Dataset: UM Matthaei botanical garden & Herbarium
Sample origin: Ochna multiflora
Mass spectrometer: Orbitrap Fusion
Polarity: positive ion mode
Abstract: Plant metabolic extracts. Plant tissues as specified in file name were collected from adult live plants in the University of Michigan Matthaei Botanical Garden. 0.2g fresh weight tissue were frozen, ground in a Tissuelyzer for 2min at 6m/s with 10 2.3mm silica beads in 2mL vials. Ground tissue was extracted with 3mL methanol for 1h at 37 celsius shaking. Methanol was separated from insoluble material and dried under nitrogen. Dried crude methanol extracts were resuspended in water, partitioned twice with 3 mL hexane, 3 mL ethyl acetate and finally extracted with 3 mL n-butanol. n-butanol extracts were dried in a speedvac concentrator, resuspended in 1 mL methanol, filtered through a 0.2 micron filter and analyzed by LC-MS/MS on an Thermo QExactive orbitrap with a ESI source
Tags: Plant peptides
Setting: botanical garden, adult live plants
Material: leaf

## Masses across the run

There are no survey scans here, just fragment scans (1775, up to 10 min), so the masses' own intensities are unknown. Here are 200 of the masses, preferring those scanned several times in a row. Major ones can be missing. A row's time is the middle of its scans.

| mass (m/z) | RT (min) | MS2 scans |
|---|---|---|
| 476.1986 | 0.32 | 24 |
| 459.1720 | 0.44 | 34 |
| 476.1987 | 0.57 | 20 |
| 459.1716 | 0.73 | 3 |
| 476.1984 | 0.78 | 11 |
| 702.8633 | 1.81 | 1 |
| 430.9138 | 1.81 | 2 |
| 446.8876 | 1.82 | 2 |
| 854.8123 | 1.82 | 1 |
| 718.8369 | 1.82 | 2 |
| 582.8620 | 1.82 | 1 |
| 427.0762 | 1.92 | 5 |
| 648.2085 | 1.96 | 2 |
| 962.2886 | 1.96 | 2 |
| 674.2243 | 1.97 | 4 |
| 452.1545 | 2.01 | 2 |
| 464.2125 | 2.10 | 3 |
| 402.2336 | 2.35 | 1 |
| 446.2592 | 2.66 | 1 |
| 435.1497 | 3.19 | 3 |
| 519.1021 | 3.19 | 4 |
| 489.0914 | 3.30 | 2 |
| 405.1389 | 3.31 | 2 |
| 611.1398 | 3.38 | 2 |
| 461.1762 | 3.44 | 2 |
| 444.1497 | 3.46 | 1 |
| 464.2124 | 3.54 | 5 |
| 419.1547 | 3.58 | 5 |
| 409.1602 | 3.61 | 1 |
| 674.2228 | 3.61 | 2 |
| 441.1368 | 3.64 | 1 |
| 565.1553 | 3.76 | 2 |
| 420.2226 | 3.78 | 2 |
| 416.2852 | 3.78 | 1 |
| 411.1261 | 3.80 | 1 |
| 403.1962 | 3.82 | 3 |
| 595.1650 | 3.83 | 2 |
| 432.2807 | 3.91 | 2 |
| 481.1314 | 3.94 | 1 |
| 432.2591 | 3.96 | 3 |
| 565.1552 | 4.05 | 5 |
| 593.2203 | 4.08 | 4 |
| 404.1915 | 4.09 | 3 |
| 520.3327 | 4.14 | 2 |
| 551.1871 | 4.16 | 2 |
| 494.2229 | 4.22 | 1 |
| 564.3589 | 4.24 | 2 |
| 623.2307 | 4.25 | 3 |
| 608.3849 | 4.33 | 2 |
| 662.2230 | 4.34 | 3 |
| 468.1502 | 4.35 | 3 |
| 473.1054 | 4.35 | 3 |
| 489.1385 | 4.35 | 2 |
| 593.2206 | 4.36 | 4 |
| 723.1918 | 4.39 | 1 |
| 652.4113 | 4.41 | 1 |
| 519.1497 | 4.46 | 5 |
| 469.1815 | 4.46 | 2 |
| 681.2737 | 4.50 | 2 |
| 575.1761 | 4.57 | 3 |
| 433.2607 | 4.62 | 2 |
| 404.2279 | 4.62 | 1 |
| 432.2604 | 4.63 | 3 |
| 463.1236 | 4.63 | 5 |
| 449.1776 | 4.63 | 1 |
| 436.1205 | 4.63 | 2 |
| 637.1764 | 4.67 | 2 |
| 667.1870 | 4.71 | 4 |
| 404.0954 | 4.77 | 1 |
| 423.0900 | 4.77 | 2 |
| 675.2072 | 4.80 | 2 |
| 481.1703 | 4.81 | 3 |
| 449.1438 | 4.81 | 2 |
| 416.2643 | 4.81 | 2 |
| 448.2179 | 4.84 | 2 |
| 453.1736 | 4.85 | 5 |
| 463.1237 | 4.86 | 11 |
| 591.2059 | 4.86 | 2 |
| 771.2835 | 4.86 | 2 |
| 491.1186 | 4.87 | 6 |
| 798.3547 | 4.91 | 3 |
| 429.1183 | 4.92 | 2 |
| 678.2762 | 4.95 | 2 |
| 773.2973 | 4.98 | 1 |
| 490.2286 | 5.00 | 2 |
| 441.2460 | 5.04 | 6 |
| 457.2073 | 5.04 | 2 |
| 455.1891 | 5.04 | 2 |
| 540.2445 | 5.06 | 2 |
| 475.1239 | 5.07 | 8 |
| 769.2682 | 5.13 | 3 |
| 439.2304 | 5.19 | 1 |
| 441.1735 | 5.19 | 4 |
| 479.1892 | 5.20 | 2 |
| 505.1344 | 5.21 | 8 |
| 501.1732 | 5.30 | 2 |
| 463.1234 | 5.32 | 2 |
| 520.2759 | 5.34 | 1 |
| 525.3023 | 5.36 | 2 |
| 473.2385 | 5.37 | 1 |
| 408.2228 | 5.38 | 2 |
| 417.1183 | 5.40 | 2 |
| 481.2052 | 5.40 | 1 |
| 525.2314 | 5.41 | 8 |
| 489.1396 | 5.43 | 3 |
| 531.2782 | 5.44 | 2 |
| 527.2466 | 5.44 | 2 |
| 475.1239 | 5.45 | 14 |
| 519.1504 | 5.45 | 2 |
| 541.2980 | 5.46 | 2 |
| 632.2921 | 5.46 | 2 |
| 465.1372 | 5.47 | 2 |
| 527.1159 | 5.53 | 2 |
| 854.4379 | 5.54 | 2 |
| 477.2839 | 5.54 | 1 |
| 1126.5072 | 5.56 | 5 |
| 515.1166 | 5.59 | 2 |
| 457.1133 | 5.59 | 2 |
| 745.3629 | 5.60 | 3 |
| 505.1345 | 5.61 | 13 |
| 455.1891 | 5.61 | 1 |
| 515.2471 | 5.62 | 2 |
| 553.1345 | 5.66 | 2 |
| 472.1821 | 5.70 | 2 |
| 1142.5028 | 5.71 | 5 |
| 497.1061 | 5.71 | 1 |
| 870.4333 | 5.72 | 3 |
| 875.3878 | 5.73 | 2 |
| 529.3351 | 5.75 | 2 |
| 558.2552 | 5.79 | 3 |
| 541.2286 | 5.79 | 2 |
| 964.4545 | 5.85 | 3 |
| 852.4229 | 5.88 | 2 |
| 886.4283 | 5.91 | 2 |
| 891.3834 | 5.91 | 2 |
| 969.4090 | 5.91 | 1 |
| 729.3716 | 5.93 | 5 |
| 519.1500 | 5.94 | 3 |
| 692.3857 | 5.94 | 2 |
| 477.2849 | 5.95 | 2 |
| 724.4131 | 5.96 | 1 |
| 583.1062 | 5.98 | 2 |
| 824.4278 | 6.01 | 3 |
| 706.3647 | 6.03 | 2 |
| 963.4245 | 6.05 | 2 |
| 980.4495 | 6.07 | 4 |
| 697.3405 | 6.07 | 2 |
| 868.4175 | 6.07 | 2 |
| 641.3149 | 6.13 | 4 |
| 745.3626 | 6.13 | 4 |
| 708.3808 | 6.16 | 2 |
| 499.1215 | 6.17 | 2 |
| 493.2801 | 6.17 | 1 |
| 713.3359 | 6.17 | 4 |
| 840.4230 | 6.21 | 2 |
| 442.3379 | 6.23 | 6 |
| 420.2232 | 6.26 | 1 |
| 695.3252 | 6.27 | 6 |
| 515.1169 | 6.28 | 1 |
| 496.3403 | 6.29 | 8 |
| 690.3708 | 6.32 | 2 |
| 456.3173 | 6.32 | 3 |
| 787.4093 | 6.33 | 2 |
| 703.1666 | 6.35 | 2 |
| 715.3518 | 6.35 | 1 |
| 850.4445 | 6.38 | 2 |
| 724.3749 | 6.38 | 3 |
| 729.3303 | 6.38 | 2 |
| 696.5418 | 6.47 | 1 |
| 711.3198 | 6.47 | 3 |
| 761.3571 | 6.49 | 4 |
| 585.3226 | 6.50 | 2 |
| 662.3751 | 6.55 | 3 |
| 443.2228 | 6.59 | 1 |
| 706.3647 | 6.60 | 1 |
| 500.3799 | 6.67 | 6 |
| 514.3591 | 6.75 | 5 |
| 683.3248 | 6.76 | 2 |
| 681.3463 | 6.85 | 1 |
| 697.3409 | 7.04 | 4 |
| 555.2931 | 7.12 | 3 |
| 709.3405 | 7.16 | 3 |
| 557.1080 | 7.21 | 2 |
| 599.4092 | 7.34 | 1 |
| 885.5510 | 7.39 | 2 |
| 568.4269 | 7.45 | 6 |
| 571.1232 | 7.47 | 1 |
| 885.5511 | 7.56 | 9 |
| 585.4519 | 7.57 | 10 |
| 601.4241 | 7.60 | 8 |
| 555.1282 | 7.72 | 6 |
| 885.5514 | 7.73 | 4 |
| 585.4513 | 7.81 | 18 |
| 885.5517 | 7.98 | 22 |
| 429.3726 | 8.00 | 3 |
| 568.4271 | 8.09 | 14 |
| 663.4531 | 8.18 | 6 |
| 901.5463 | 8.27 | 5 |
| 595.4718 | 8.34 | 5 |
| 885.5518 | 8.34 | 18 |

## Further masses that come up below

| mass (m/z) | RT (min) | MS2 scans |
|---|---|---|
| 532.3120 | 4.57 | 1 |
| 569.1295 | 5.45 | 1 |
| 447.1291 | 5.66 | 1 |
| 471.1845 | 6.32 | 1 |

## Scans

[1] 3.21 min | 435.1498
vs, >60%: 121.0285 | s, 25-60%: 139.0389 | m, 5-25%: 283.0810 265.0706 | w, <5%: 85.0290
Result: Assigned ions: 139.0389 C7H7O3+, 121.0285 C7H5O2+. Tentatively O=C(OCC1OC(OCC(O)C(O)C(O)CO)C(O)C(O)C1O)c1ccc(O)cc1 or a related isomer (C18H26O12, [M+H]+).
Candidates for C18H26O12 [M+H]+, with the chance of each:
  O=C(OCC1OC(OCC(O)C(O)C(O)CO)C(O)C(O)C1O)c1ccc(O)cc1 (0.13)
  not listed (0.87)

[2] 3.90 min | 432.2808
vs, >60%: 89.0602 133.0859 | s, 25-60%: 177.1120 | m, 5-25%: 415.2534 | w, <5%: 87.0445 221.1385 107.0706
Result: Assigned product ions: 177.1120 C8H17O4+, 133.0859 C6H13O3+, 89.0602 C4H9O2+. Likely Nonaethylene glycol, OCCOCCOCCOCCOCCOCCOCCOCCOCCO (C18H38O10, [M+NH4]+). Class: Organooxygen compounds.
Candidates for C18H38O10 [M+NH4]+, with the chance of each:
  Nonaethylene glycol, OCCOCCOCCOCCOCCOCCOCCOCCOCCO (0.88)
  not listed (0.12)

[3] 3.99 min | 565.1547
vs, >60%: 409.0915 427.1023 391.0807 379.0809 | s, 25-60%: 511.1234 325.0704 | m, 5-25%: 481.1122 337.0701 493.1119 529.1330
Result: Fragments: 511.1234 C26H23O11+, 427.1023 C22H19O9+. Putatively Isoschaftoside (C26H28O14, [M+H]+): O=c1cc(-c2ccc(O)cc2)oc2c(C3OC(CO)C(O)C(O)C3O)c(O)c(C3OCC(O)C(O)C3O)c(O)c12 The spectrum does not separate it from Schaftoside (O=c1cc(-c2ccc(O)cc2)oc2c(C3OCC(O)C(O)C3O)c(O)c(C3OC(CO)C(O)C(O)C3O)c(O)c12). Belongs to Flavonoids.

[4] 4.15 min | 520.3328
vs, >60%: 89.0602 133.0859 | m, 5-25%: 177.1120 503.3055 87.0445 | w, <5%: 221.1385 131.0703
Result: Neutral losses: H3N (ammonia) to 503.3055. Level 2: undecaethylene glycol | C22H46O12 | [M+NH4]+ | OCCOCCOCCOCCOCCOCCOCCOCCOCCOCCOCCO. Compound class: Organic oxygen compounds > Organooxygen compounds.

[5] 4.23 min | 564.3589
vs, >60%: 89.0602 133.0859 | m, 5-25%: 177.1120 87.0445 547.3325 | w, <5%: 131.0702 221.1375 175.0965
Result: Assigned ions: 547.3325 C24H51O13+, 177.1120 C8H17O4+, 133.0859 C6H13O3+, 131.0702 C6H11O3+, 89.0602 C4H9O2+, 87.0445 C4H7O2+. Neutral formula C24H50O13 ([M+NH4]+); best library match dodecaethylene glycol, SMILES OCCOCCOCCOCCOCCOCCOCCOCCOCCOCCOCCOCCO. Class: Organooxygen compounds.

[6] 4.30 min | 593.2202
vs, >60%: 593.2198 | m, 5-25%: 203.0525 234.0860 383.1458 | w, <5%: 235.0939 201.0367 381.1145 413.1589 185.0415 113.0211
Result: Losses from the precursor: C6H12O6 to 413.1589. Assigned product ions: 383.1458 C20H24NaO6+, 203.0525 C6H12NaO6+. Tentatively Rourinoside, COc1cc(C(OC2OC(CO)C(O)C(O)C2O)C(CO)Oc2c(OC)cc(CCCO)cc2OC)ccc1O or a related isomer (C27H38O13, [M+Na]+). Class: Lignan glycosides.
Candidates for C27H38O13 [M+Na]+, with the chance of each:
  Rourinoside, COc1cc(C(OC2OC(CO)C(O)C(O)C2O)C(CO)Oc2c(OC)cc(CCCO)cc2OC)ccc1O (0.42)
  not listed (0.58)

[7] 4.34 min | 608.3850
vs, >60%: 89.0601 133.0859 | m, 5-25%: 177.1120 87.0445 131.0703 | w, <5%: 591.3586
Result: Fragments: 177.1120 C8H17O4+, 133.0859 C6H13O3+, 89.0601 C4H9O2+, 87.0445 C4H7O2+. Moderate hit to HO-PEG13-OH, OCCOCCOCCOCCOCCOCCOCCOCCOCCOCCOCCOCCOCCO; C26H54O14 as [M+NH4]+. The formula is firmer than the structure.

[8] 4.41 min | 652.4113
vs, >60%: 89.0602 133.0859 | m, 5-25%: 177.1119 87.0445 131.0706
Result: Fragment formulas: 133.0859 C6H13O3+, 89.0602 C4H9O2+. Level 3: C28H58O15 | [M+NH4]+ | HO-PEG14-OH or isomer | OCCOCCOCCOCCOCCOCCOCCOCCOCCOCCOCCOCCOCCOCCO

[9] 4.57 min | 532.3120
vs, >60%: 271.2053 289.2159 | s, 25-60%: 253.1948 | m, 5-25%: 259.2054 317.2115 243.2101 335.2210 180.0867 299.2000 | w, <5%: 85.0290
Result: Assigned ions: 289.2159 C19H29O2+, 271.2053 C19H27O+. Tentatively CC1(CCOC2OC(CO)C(O)C(O)C2O)CCC23OC2(C1)C(O)CC1C(C)(C(=O)O)CCCC13C or a related isomer (C26H42O10, [M+NH4]+). Class: Prenol lipids.
Candidates for C26H42O10 [M+NH4]+, with the chance of each:
  CC1(CCOC2OC(CO)C(O)C(O)C2O)CCC23OC2(C1)C(O)CC1C(C)(C(=O)O)CCCC13C (0.20)
  CC1(CCOC2OC(CO)C(O)C(O)C2O)CCC2(O)C(CC(=O)C3C(C)(C(=O)O)CCCC32C)C1 (0.07)
  CC12CCC3C(CC(O)C4C(C)(C(=O)O)CCCC34C)(C1)OC2COC1OC(CO)C(O)C(O)C1O (0.06)
  not listed (0.67)

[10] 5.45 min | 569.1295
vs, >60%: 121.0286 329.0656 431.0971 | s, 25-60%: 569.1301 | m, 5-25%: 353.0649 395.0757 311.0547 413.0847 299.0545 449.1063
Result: Peaks explained: 329.0656 C17H13O7+, 121.0286 C7H5O2+. Tentatively 2''-O-p-Hydroxybenzoylorientin, O=C(OC1C(c2c(O)cc(O)c3c(=O)cc(-c4ccc(O)c(O)c4)oc23)OC(CO)C(O)C1O)c1ccc(O)cc1 or a related isomer (C28H24O13, [M+H]+). Class: Flavonoids.
Candidates for C28H24O13 [M+H]+, with the chance of each:
  2''-O-p-Hydroxybenzoylorientin, O=C(OC1C(c2c(O)cc(O)c3c(=O)cc(-c4ccc(O)c(O)c4)oc23)OC(CO)C(O)C1O)c1ccc(O)cc1 (0.13)
  not listed (0.87)

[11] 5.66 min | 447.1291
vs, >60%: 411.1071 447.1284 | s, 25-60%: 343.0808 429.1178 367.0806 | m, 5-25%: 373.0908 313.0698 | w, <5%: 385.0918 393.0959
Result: Assigned ions: 429.1178 C22H21O9+, 411.1071 C22H19O8+, 343.0808 C18H15O7+. Tentatively COc1cc(-c2cc(=O)c3c(O)c(C4OC(C)C(O)C(O)C4O)c(O)cc3o2)ccc1O or a related isomer (C22H22O10, [M+H]+). Class: Flavonoids.

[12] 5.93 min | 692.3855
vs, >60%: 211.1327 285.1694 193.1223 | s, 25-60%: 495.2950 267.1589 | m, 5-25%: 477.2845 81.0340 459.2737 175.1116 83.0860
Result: Assigned product ions: 495.2950 C27H43O8+, 285.1694 C15H25O5+, 267.1589 C15H23O4+, 211.1327 C12H19O3+, 193.1223 C12H17O2+, 81.0340 C5H5O+. Probably MGDG 24:4;O4, C33H54O14, as [M+NH4]+.

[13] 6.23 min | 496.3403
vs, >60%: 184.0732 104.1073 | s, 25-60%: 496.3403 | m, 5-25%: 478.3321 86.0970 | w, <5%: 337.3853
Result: Assigned product ions: 478.3321 C24H49NO6P+, 184.0732 C5H15NO4P+, 104.1073 C5H14NO+, 86.0970 C5H12N+. Level 3: LPC 16:0 | C24H50NO7P | [M+H]+. Branching and the place of the chain on the backbone are not determined.

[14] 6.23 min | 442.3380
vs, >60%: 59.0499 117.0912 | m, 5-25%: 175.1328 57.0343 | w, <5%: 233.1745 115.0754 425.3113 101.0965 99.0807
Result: Fragment formulas: 175.1328 C9H19O3+, 117.0912 C6H13O2+, 59.0499 C3H7O+, 57.0343 C3H5O+. Likely PPG (7), CC(O)COC(C)COC(C)COC(C)COC(C)COC(C)COC(C)CO (C21H44O8, [M+NH4]+). Class: Organooxygen compounds.
Candidates for C21H44O8 [M+NH4]+, with the chance of each:
  PPG (7), CC(O)COC(C)COC(C)COC(C)COC(C)COC(C)COC(C)CO (0.86)
  CC(O)COCC(C)OCC(C)OCC(C)OCC(C)OCC(C)OCC(C)O (0.03)
  not listed (0.11)

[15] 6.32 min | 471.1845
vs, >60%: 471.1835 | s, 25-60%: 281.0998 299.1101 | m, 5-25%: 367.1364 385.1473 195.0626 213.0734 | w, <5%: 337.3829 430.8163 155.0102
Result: Assigned ions: 367.1364 C16H24NaO8+, 299.1101 C12H20NaO7+, 281.0998 C12H18NaO6+. Likely CC(O)CC(=O)OC(C)CC(=O)OC(C)CC(=O)OC(C)CC(=O)OC(C)CC(=O)O (C20H32O11, [M+Na]+). Class: Carboxylic acids and derivatives.
Candidates for C20H32O11 [M+Na]+, with the chance of each:
  CC(O)CC(=O)OC(C)CC(=O)OC(C)CC(=O)OC(C)CC(=O)OC(C)CC(=O)O (0.78)
  not listed (0.22)

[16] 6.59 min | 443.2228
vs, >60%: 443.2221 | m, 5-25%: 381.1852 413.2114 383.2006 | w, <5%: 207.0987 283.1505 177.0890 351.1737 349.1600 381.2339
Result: Fragments: 413.2114 C15H30N6NaO6+, 383.2006 C14H28N6NaO5+, 381.1852 C14H26N6NaO5+. Tentatively COCOCN(COC)c1nc(N(COC)COC)nc(N(COC)COC)n1 or a related isomer (C16H32N6O7, [M+Na]+). Class: Organonitrogen compounds.
Candidates for C16H32N6O7 [M+Na]+, with the chance of each:
  COCOCN(COC)c1nc(N(COC)COC)nc(N(COC)COC)n1 (0.27)
  COCN(COC)c1nc(N(COC)COC)nc(N(COC)COCCO)n1 (in silico) (0.12)
  not listed (0.61)

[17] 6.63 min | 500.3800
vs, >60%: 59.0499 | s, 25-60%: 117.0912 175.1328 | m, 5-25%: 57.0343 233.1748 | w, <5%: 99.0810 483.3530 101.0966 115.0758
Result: Fragment formulas: 117.0912 C6H13O2+, 59.0499 C3H7O+. Likely PPG (8), CC(O)COC(C)COC(C)COC(C)COC(C)COC(C)COC(C)COC(C)CO (C24H50O9, [M+NH4]+). Class: Organooxygen compounds.
Candidates for C24H50O9 [M+NH4]+, with the chance of each:
  PPG (8), CC(O)COC(C)COC(C)COC(C)COC(C)COC(C)COC(C)COC(C)CO (0.72)
  CC(O)COC(C)COC(C)COC(C)COCC(C)OCC(C)OCC(C)OCC(C)O (0.06)
  not listed (0.22)

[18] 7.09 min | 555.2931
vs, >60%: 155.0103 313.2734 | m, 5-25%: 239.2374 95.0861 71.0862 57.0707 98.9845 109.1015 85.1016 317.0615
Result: Peaks explained: 313.2734 C19H37O3+, 155.0103 C3H8O5P+. Probably LPI 16:0, C25H49O12P, as [M+H-H2O]+.

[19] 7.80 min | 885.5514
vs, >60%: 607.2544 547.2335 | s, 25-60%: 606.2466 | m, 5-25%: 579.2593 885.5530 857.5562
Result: Assigned product ions: 607.2544 C35H35N4O6+, 547.2335 C33H31N4O4+. Tentatively Pheophytin-b, C=Cc1c(C)c2cc3nc(c4c5[nH]c(cc6nc(cc1[nH]2)C(C=O)=C6CC)c(C)c5C(=O)C4C(=O)OC)C(CCC(=O)OCC=C(C)CCCC(C)CCCC(C)CCCC(C)C)C3C or a related isomer (C55H72N4O6, [M+H]+). Class: Tetrapyrroles and derivatives.

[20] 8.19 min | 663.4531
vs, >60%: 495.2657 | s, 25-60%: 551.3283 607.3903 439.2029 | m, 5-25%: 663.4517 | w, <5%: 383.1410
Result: The precursor loses C4H8 (butene) to 607.3903. Neutral formula C42H63O4P ([M+H]+); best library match Tris(2,4-di-tert-butylphenyl)phosphate, SMILES O=P(Oc1ccc(C(C)(C)C)cc1C(C)(C)C)(Oc1ccc(C(C)(C)C)cc1C(C)(C)C)Oc1ccc(C(C)(C)C)cc1C(C)(C)C. Compound class: Organic phosphoric acids and derivatives.

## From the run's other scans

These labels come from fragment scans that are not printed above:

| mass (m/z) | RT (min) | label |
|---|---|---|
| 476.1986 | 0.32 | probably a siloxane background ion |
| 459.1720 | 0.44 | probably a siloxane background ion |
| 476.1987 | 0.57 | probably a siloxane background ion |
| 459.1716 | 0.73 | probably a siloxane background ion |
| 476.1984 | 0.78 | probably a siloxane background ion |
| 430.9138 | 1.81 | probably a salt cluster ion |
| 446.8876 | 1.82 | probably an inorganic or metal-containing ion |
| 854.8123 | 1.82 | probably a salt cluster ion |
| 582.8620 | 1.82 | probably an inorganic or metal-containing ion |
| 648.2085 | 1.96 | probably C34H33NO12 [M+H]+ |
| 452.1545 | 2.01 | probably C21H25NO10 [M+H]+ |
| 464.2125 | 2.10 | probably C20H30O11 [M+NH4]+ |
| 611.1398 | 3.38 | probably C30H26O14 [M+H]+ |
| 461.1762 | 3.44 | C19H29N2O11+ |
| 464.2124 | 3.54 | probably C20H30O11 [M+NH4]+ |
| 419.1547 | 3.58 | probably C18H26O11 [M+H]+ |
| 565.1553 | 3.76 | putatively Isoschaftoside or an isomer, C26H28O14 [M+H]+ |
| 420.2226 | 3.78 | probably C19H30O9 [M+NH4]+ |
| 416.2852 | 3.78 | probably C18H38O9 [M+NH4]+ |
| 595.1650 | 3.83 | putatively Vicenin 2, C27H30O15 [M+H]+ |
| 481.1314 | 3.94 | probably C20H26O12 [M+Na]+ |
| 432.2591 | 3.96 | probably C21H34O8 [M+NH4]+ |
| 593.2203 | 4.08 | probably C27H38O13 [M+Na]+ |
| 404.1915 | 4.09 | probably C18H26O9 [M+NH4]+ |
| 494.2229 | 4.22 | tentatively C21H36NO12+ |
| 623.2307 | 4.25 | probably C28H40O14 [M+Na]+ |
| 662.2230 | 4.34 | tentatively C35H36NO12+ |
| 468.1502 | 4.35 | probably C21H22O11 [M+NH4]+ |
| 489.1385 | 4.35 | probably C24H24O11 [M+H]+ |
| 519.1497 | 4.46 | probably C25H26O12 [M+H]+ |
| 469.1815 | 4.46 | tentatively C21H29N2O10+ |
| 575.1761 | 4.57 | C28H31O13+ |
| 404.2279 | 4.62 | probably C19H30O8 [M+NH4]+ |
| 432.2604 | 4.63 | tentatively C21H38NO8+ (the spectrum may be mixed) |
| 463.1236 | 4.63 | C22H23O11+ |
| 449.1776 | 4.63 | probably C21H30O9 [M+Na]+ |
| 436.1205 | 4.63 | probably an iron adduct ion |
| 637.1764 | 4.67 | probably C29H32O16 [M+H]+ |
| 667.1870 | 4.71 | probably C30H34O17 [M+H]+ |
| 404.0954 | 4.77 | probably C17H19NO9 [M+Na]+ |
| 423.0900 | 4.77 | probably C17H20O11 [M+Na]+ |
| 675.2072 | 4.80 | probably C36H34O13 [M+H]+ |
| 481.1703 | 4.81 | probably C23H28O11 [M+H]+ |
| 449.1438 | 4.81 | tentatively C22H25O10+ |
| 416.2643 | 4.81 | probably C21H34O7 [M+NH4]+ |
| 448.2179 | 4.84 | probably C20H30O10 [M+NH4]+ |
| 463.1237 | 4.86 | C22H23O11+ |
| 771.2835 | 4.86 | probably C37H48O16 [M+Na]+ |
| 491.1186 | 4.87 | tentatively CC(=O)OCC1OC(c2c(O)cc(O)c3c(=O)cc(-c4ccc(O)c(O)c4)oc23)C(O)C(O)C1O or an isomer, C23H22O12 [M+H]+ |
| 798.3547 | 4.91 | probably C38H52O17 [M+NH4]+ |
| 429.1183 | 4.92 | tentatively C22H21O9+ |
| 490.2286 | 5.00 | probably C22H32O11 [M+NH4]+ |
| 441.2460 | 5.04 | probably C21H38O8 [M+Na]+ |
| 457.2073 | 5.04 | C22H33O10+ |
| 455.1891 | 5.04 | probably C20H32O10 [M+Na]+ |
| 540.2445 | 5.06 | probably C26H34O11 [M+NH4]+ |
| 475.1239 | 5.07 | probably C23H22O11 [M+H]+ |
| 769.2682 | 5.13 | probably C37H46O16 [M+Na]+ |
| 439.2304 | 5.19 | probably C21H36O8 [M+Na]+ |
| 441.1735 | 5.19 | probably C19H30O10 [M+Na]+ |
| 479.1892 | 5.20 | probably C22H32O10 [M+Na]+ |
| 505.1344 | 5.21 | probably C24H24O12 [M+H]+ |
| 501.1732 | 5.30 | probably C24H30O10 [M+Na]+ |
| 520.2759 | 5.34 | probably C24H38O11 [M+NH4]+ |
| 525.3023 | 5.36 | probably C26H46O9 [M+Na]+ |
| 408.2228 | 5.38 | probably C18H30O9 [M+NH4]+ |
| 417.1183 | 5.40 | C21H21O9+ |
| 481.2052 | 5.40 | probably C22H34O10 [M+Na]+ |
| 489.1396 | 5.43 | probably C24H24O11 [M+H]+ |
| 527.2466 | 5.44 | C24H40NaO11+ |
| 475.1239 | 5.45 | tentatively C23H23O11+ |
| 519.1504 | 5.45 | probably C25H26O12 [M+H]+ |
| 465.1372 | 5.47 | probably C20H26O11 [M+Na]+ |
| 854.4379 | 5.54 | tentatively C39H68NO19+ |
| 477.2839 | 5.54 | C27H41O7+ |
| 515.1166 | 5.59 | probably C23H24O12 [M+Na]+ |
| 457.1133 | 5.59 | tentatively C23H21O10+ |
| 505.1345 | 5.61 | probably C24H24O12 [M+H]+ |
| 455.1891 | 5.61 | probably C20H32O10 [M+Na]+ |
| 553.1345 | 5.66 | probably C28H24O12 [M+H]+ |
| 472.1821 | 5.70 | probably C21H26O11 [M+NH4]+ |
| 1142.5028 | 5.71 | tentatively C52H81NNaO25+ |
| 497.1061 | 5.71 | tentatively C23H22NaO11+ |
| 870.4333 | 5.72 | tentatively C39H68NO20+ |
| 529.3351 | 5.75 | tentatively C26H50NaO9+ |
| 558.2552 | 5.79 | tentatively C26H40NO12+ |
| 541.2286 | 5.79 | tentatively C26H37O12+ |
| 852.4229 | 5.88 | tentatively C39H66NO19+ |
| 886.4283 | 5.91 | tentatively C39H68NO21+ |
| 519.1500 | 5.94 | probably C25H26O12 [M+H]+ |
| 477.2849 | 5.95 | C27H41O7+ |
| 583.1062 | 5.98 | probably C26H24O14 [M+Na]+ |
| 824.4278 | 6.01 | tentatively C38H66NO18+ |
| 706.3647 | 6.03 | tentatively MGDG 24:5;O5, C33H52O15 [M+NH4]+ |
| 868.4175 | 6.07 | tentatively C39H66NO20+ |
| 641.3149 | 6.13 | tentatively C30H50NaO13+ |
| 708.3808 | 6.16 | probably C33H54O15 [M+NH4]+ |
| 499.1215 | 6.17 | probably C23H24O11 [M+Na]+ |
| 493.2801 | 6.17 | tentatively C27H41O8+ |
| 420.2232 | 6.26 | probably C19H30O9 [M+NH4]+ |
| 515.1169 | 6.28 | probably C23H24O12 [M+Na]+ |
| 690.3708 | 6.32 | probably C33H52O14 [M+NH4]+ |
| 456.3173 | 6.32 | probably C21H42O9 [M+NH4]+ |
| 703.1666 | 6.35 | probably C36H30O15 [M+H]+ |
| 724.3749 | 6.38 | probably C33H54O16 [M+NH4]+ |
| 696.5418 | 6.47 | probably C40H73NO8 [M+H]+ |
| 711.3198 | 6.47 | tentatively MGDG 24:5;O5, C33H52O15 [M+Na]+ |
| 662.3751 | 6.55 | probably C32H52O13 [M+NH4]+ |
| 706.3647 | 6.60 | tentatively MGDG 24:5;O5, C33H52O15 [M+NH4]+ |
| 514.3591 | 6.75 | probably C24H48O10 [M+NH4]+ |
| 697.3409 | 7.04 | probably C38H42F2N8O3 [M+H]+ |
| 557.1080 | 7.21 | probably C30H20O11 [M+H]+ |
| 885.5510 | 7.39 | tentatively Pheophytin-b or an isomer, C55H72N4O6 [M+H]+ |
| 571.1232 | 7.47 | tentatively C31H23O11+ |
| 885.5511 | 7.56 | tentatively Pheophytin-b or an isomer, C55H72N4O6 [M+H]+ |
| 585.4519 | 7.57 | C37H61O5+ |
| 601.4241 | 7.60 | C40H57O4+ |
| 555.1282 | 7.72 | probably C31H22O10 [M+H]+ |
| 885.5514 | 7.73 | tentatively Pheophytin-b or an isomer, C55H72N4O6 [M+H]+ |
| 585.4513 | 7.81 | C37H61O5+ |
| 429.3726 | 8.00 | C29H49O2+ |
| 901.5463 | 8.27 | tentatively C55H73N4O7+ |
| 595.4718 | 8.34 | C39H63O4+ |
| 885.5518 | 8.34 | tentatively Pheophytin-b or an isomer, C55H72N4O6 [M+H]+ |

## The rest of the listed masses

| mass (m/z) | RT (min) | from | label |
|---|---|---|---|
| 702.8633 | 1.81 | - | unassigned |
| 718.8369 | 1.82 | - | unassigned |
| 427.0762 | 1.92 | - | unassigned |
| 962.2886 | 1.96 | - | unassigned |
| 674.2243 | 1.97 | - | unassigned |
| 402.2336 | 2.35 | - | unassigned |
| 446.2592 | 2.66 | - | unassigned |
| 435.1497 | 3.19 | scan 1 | tentatively O=C(OCC1OC(OCC(O)C(O)C(O)CO)C(O)C(O)C1O)c1ccc(O)cc1 or an isomer, C18H26O12 [M+H]+ |
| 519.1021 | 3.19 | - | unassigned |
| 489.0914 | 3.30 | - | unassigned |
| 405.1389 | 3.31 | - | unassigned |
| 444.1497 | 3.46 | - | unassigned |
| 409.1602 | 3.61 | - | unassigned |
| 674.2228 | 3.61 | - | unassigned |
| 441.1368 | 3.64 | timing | probably [M+Na]+ of the molecule that gives 419.1547 (C18H26O11) |
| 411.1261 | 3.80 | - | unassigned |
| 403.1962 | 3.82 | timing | probably [M+H]+ of the molecule that gives 420.2226 (C19H30O9) |
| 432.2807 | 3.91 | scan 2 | likely Nonaethylene glycol, C18H38O10 [M+NH4]+, usually a lab contaminant |
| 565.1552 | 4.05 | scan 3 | putatively Isoschaftoside or an isomer, C26H28O14 [M+H]+ |
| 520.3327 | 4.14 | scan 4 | putatively undecaethylene glycol, C22H46O12 [M+NH4]+, usually a lab contaminant |
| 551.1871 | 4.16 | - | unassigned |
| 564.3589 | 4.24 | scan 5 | putatively dodecaethylene glycol, C24H50O13 [M+NH4]+, usually a lab contaminant |
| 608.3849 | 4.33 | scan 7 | tentatively HO-PEG13-OH or an isomer, C26H54O14 [M+NH4]+, usually a lab contaminant |
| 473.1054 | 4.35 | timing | probably [M+Na]+ of the molecule that gives 468.1502 (C21H22O11) |
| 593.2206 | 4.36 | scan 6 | tentatively Rourinoside or an isomer, C27H38O13 [M+Na]+ |
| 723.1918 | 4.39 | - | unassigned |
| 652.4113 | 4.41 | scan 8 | tentatively HO-PEG14-OH or an isomer, C28H58O15 [M+NH4]+, usually a lab contaminant |
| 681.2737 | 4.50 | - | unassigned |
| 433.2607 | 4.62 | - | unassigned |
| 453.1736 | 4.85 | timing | probably [M+Na]+ of the molecule that gives 448.2179 (C20H30O10) |
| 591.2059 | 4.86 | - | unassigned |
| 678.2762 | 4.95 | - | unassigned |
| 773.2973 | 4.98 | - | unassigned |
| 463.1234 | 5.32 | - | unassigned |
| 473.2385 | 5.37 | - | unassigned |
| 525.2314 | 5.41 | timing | probably [M+Na]+ of the molecule that gives 520.2759 (C24H38O11) |
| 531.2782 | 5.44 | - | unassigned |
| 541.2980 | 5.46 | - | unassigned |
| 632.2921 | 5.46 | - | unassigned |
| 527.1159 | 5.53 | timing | probably [M+Na]+ of the molecule that gives 505.1345 (C24H24O12) |
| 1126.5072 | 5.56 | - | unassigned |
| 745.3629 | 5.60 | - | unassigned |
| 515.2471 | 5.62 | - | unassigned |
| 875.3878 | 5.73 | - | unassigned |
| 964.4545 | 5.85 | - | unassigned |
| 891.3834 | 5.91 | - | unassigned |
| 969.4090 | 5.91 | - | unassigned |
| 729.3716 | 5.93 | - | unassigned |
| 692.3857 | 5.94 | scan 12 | likely MGDG 24:4;O4, C33H54O14 [M+NH4]+ |
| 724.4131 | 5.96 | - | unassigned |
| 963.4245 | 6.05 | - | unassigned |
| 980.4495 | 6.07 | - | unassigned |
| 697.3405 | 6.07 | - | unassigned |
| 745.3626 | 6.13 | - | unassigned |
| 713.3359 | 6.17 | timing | probably [M+Na]+ of the molecule that gives 708.3808 (C33H54O15) |
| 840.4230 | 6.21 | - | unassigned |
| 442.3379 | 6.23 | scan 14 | likely PPG (7), C21H44O8 [M+NH4]+, usually a lab contaminant |
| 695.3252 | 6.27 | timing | probably [M+Na]+ of the molecule that gives 690.3708 (C33H52O14) |
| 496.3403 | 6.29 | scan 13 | LPC 16:0, C24H50NO7P [M+H]+ |
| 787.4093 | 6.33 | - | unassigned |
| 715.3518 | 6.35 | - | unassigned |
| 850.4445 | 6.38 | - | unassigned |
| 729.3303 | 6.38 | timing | probably [M+Na]+ of the molecule that gives 724.3749 (C33H54O16) |
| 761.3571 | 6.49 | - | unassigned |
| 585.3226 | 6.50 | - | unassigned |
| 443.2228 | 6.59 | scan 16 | tentatively COCOCN(COC)c1nc(N(COC)COC)nc(N(COC)COC)n1 or an isomer, C16H32N6O7 [M+Na]+, usually a lab contaminant |
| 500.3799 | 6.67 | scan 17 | likely PPG (8), C24H50O9 [M+NH4]+, usually a lab contaminant |
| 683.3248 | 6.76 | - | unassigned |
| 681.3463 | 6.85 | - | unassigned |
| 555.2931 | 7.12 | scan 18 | likely LPI 16:0, C25H49O12P [M+H-H2O]+ |
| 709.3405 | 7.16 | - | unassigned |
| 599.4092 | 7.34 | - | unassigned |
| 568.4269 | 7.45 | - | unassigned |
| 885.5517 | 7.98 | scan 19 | tentatively Pheophytin-b or an isomer, C55H72N4O6 [M+H]+ |
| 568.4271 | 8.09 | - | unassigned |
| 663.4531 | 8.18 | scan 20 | putatively Tris(2,4-di-tert-butylphenyl)phosphate, C42H63O4P [M+H]+, usually a lab contaminant |
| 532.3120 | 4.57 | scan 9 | tentatively CC1(CCOC2OC(CO)C(O)C(O)C2O)CCC23OC2(C1)C(O)CC1C(C)(C(=O)O)CCCC13C or an isomer, C26H42O10 [M+NH4]+ |
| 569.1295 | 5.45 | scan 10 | tentatively 2''-O-p-Hydroxybenzoylorientin or an isomer, C28H24O13 [M+H]+ |
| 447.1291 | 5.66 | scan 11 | tentatively COc1cc(-c2cc(=O)c3c(O)c(C4OC(C)C(O)C(O)C4O)c(O)cc3o2)ccc1O or an isomer, C22H22O10 [M+H]+ |
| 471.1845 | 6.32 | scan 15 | likely CC(O)CC(=O)OC(C)CC(=O)OC(C)CC(=O)OC(C)CC(=O)OC(C)CC(=O)O, C20H32O11 [M+Na]+ |

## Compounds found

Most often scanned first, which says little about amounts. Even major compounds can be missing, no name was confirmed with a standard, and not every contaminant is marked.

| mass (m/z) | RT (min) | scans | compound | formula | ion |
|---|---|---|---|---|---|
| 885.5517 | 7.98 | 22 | tentatively Pheophytin-b or an isomer | C55H72N4O6 | [M+H]+ |
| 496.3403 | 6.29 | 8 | LPC 16:0 | C24H50NO7P | [M+H]+ |
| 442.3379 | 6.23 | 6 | likely PPG (7), usually a lab contaminant | C21H44O8 | [M+NH4]+ |
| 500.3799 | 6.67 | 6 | likely PPG (8), usually a lab contaminant | C24H50O9 | [M+NH4]+ |
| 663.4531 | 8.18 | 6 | putatively Tris(2,4-di-tert-butylphenyl)phosphate, usually a lab contaminant | C42H63O4P | [M+H]+ |
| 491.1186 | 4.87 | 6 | tentatively CC(=O)OCC1OC(c2c(O)cc(O)c3c(=O)cc(-c4ccc(O)c(O)c4)oc23)C(O)C(O)C1O or an isomer | C23H22O12 | [M+H]+ |
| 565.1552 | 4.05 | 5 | putatively Isoschaftoside or an isomer | C26H28O14 | [M+H]+ |
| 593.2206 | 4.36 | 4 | tentatively Rourinoside or an isomer | C27H38O13 | [M+Na]+ |
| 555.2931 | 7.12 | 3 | likely LPI 16:0 | C25H49O12P | [M+H-H2O]+ |
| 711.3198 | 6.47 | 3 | tentatively MGDG 24:5;O5 | C33H52O15 | [M+Na]+ |
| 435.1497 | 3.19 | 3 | tentatively O=C(OCC1OC(OCC(O)C(O)C(O)CO)C(O)C(O)C1O)c1ccc(O)cc1 or an isomer | C18H26O12 | [M+H]+ |
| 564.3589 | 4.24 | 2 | putatively dodecaethylene glycol, usually a lab contaminant | C24H50O13 | [M+NH4]+ |
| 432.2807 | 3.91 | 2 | likely Nonaethylene glycol, usually a lab contaminant | C18H38O10 | [M+NH4]+ |
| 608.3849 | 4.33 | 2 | tentatively HO-PEG13-OH or an isomer, usually a lab contaminant | C26H54O14 | [M+NH4]+ |
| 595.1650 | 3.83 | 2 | putatively Vicenin 2 | C27H30O15 | [M+H]+ |
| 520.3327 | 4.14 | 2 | putatively undecaethylene glycol, usually a lab contaminant | C22H46O12 | [M+NH4]+ |
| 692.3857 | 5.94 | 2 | likely MGDG 24:4;O4 | C33H54O14 | [M+NH4]+ |
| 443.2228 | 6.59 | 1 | tentatively COCOCN(COC)c1nc(N(COC)COC)nc(N(COC)COC)n1 or an isomer, usually a lab contaminant | C16H32N6O7 | [M+Na]+ |
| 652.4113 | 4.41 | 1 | tentatively HO-PEG14-OH or an isomer, usually a lab contaminant | C28H58O15 | [M+NH4]+ |
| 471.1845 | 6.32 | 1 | likely CC(O)CC(=O)OC(C)CC(=O)OC(C)CC(=O)OC(C)CC(=O)OC(C)CC(=O)O | C20H32O11 | [M+Na]+ |
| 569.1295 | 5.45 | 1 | tentatively 2''-O-p-Hydroxybenzoylorientin or an isomer | C28H24O13 | [M+H]+ |
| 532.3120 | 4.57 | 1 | tentatively CC1(CCOC2OC(CO)C(O)C(O)C2O)CCC23OC2(C1)C(O)CC1C(C)(C(=O)O)CCCC13C or an isomer | C26H42O10 | [M+NH4]+ |
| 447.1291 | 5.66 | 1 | tentatively COc1cc(-c2cc(=O)c3c(O)c(C4OC(C)C(O)C(O)C4O)c(O)cc3o2)ccc1O or an isomer | C22H22O10 | [M+H]+ |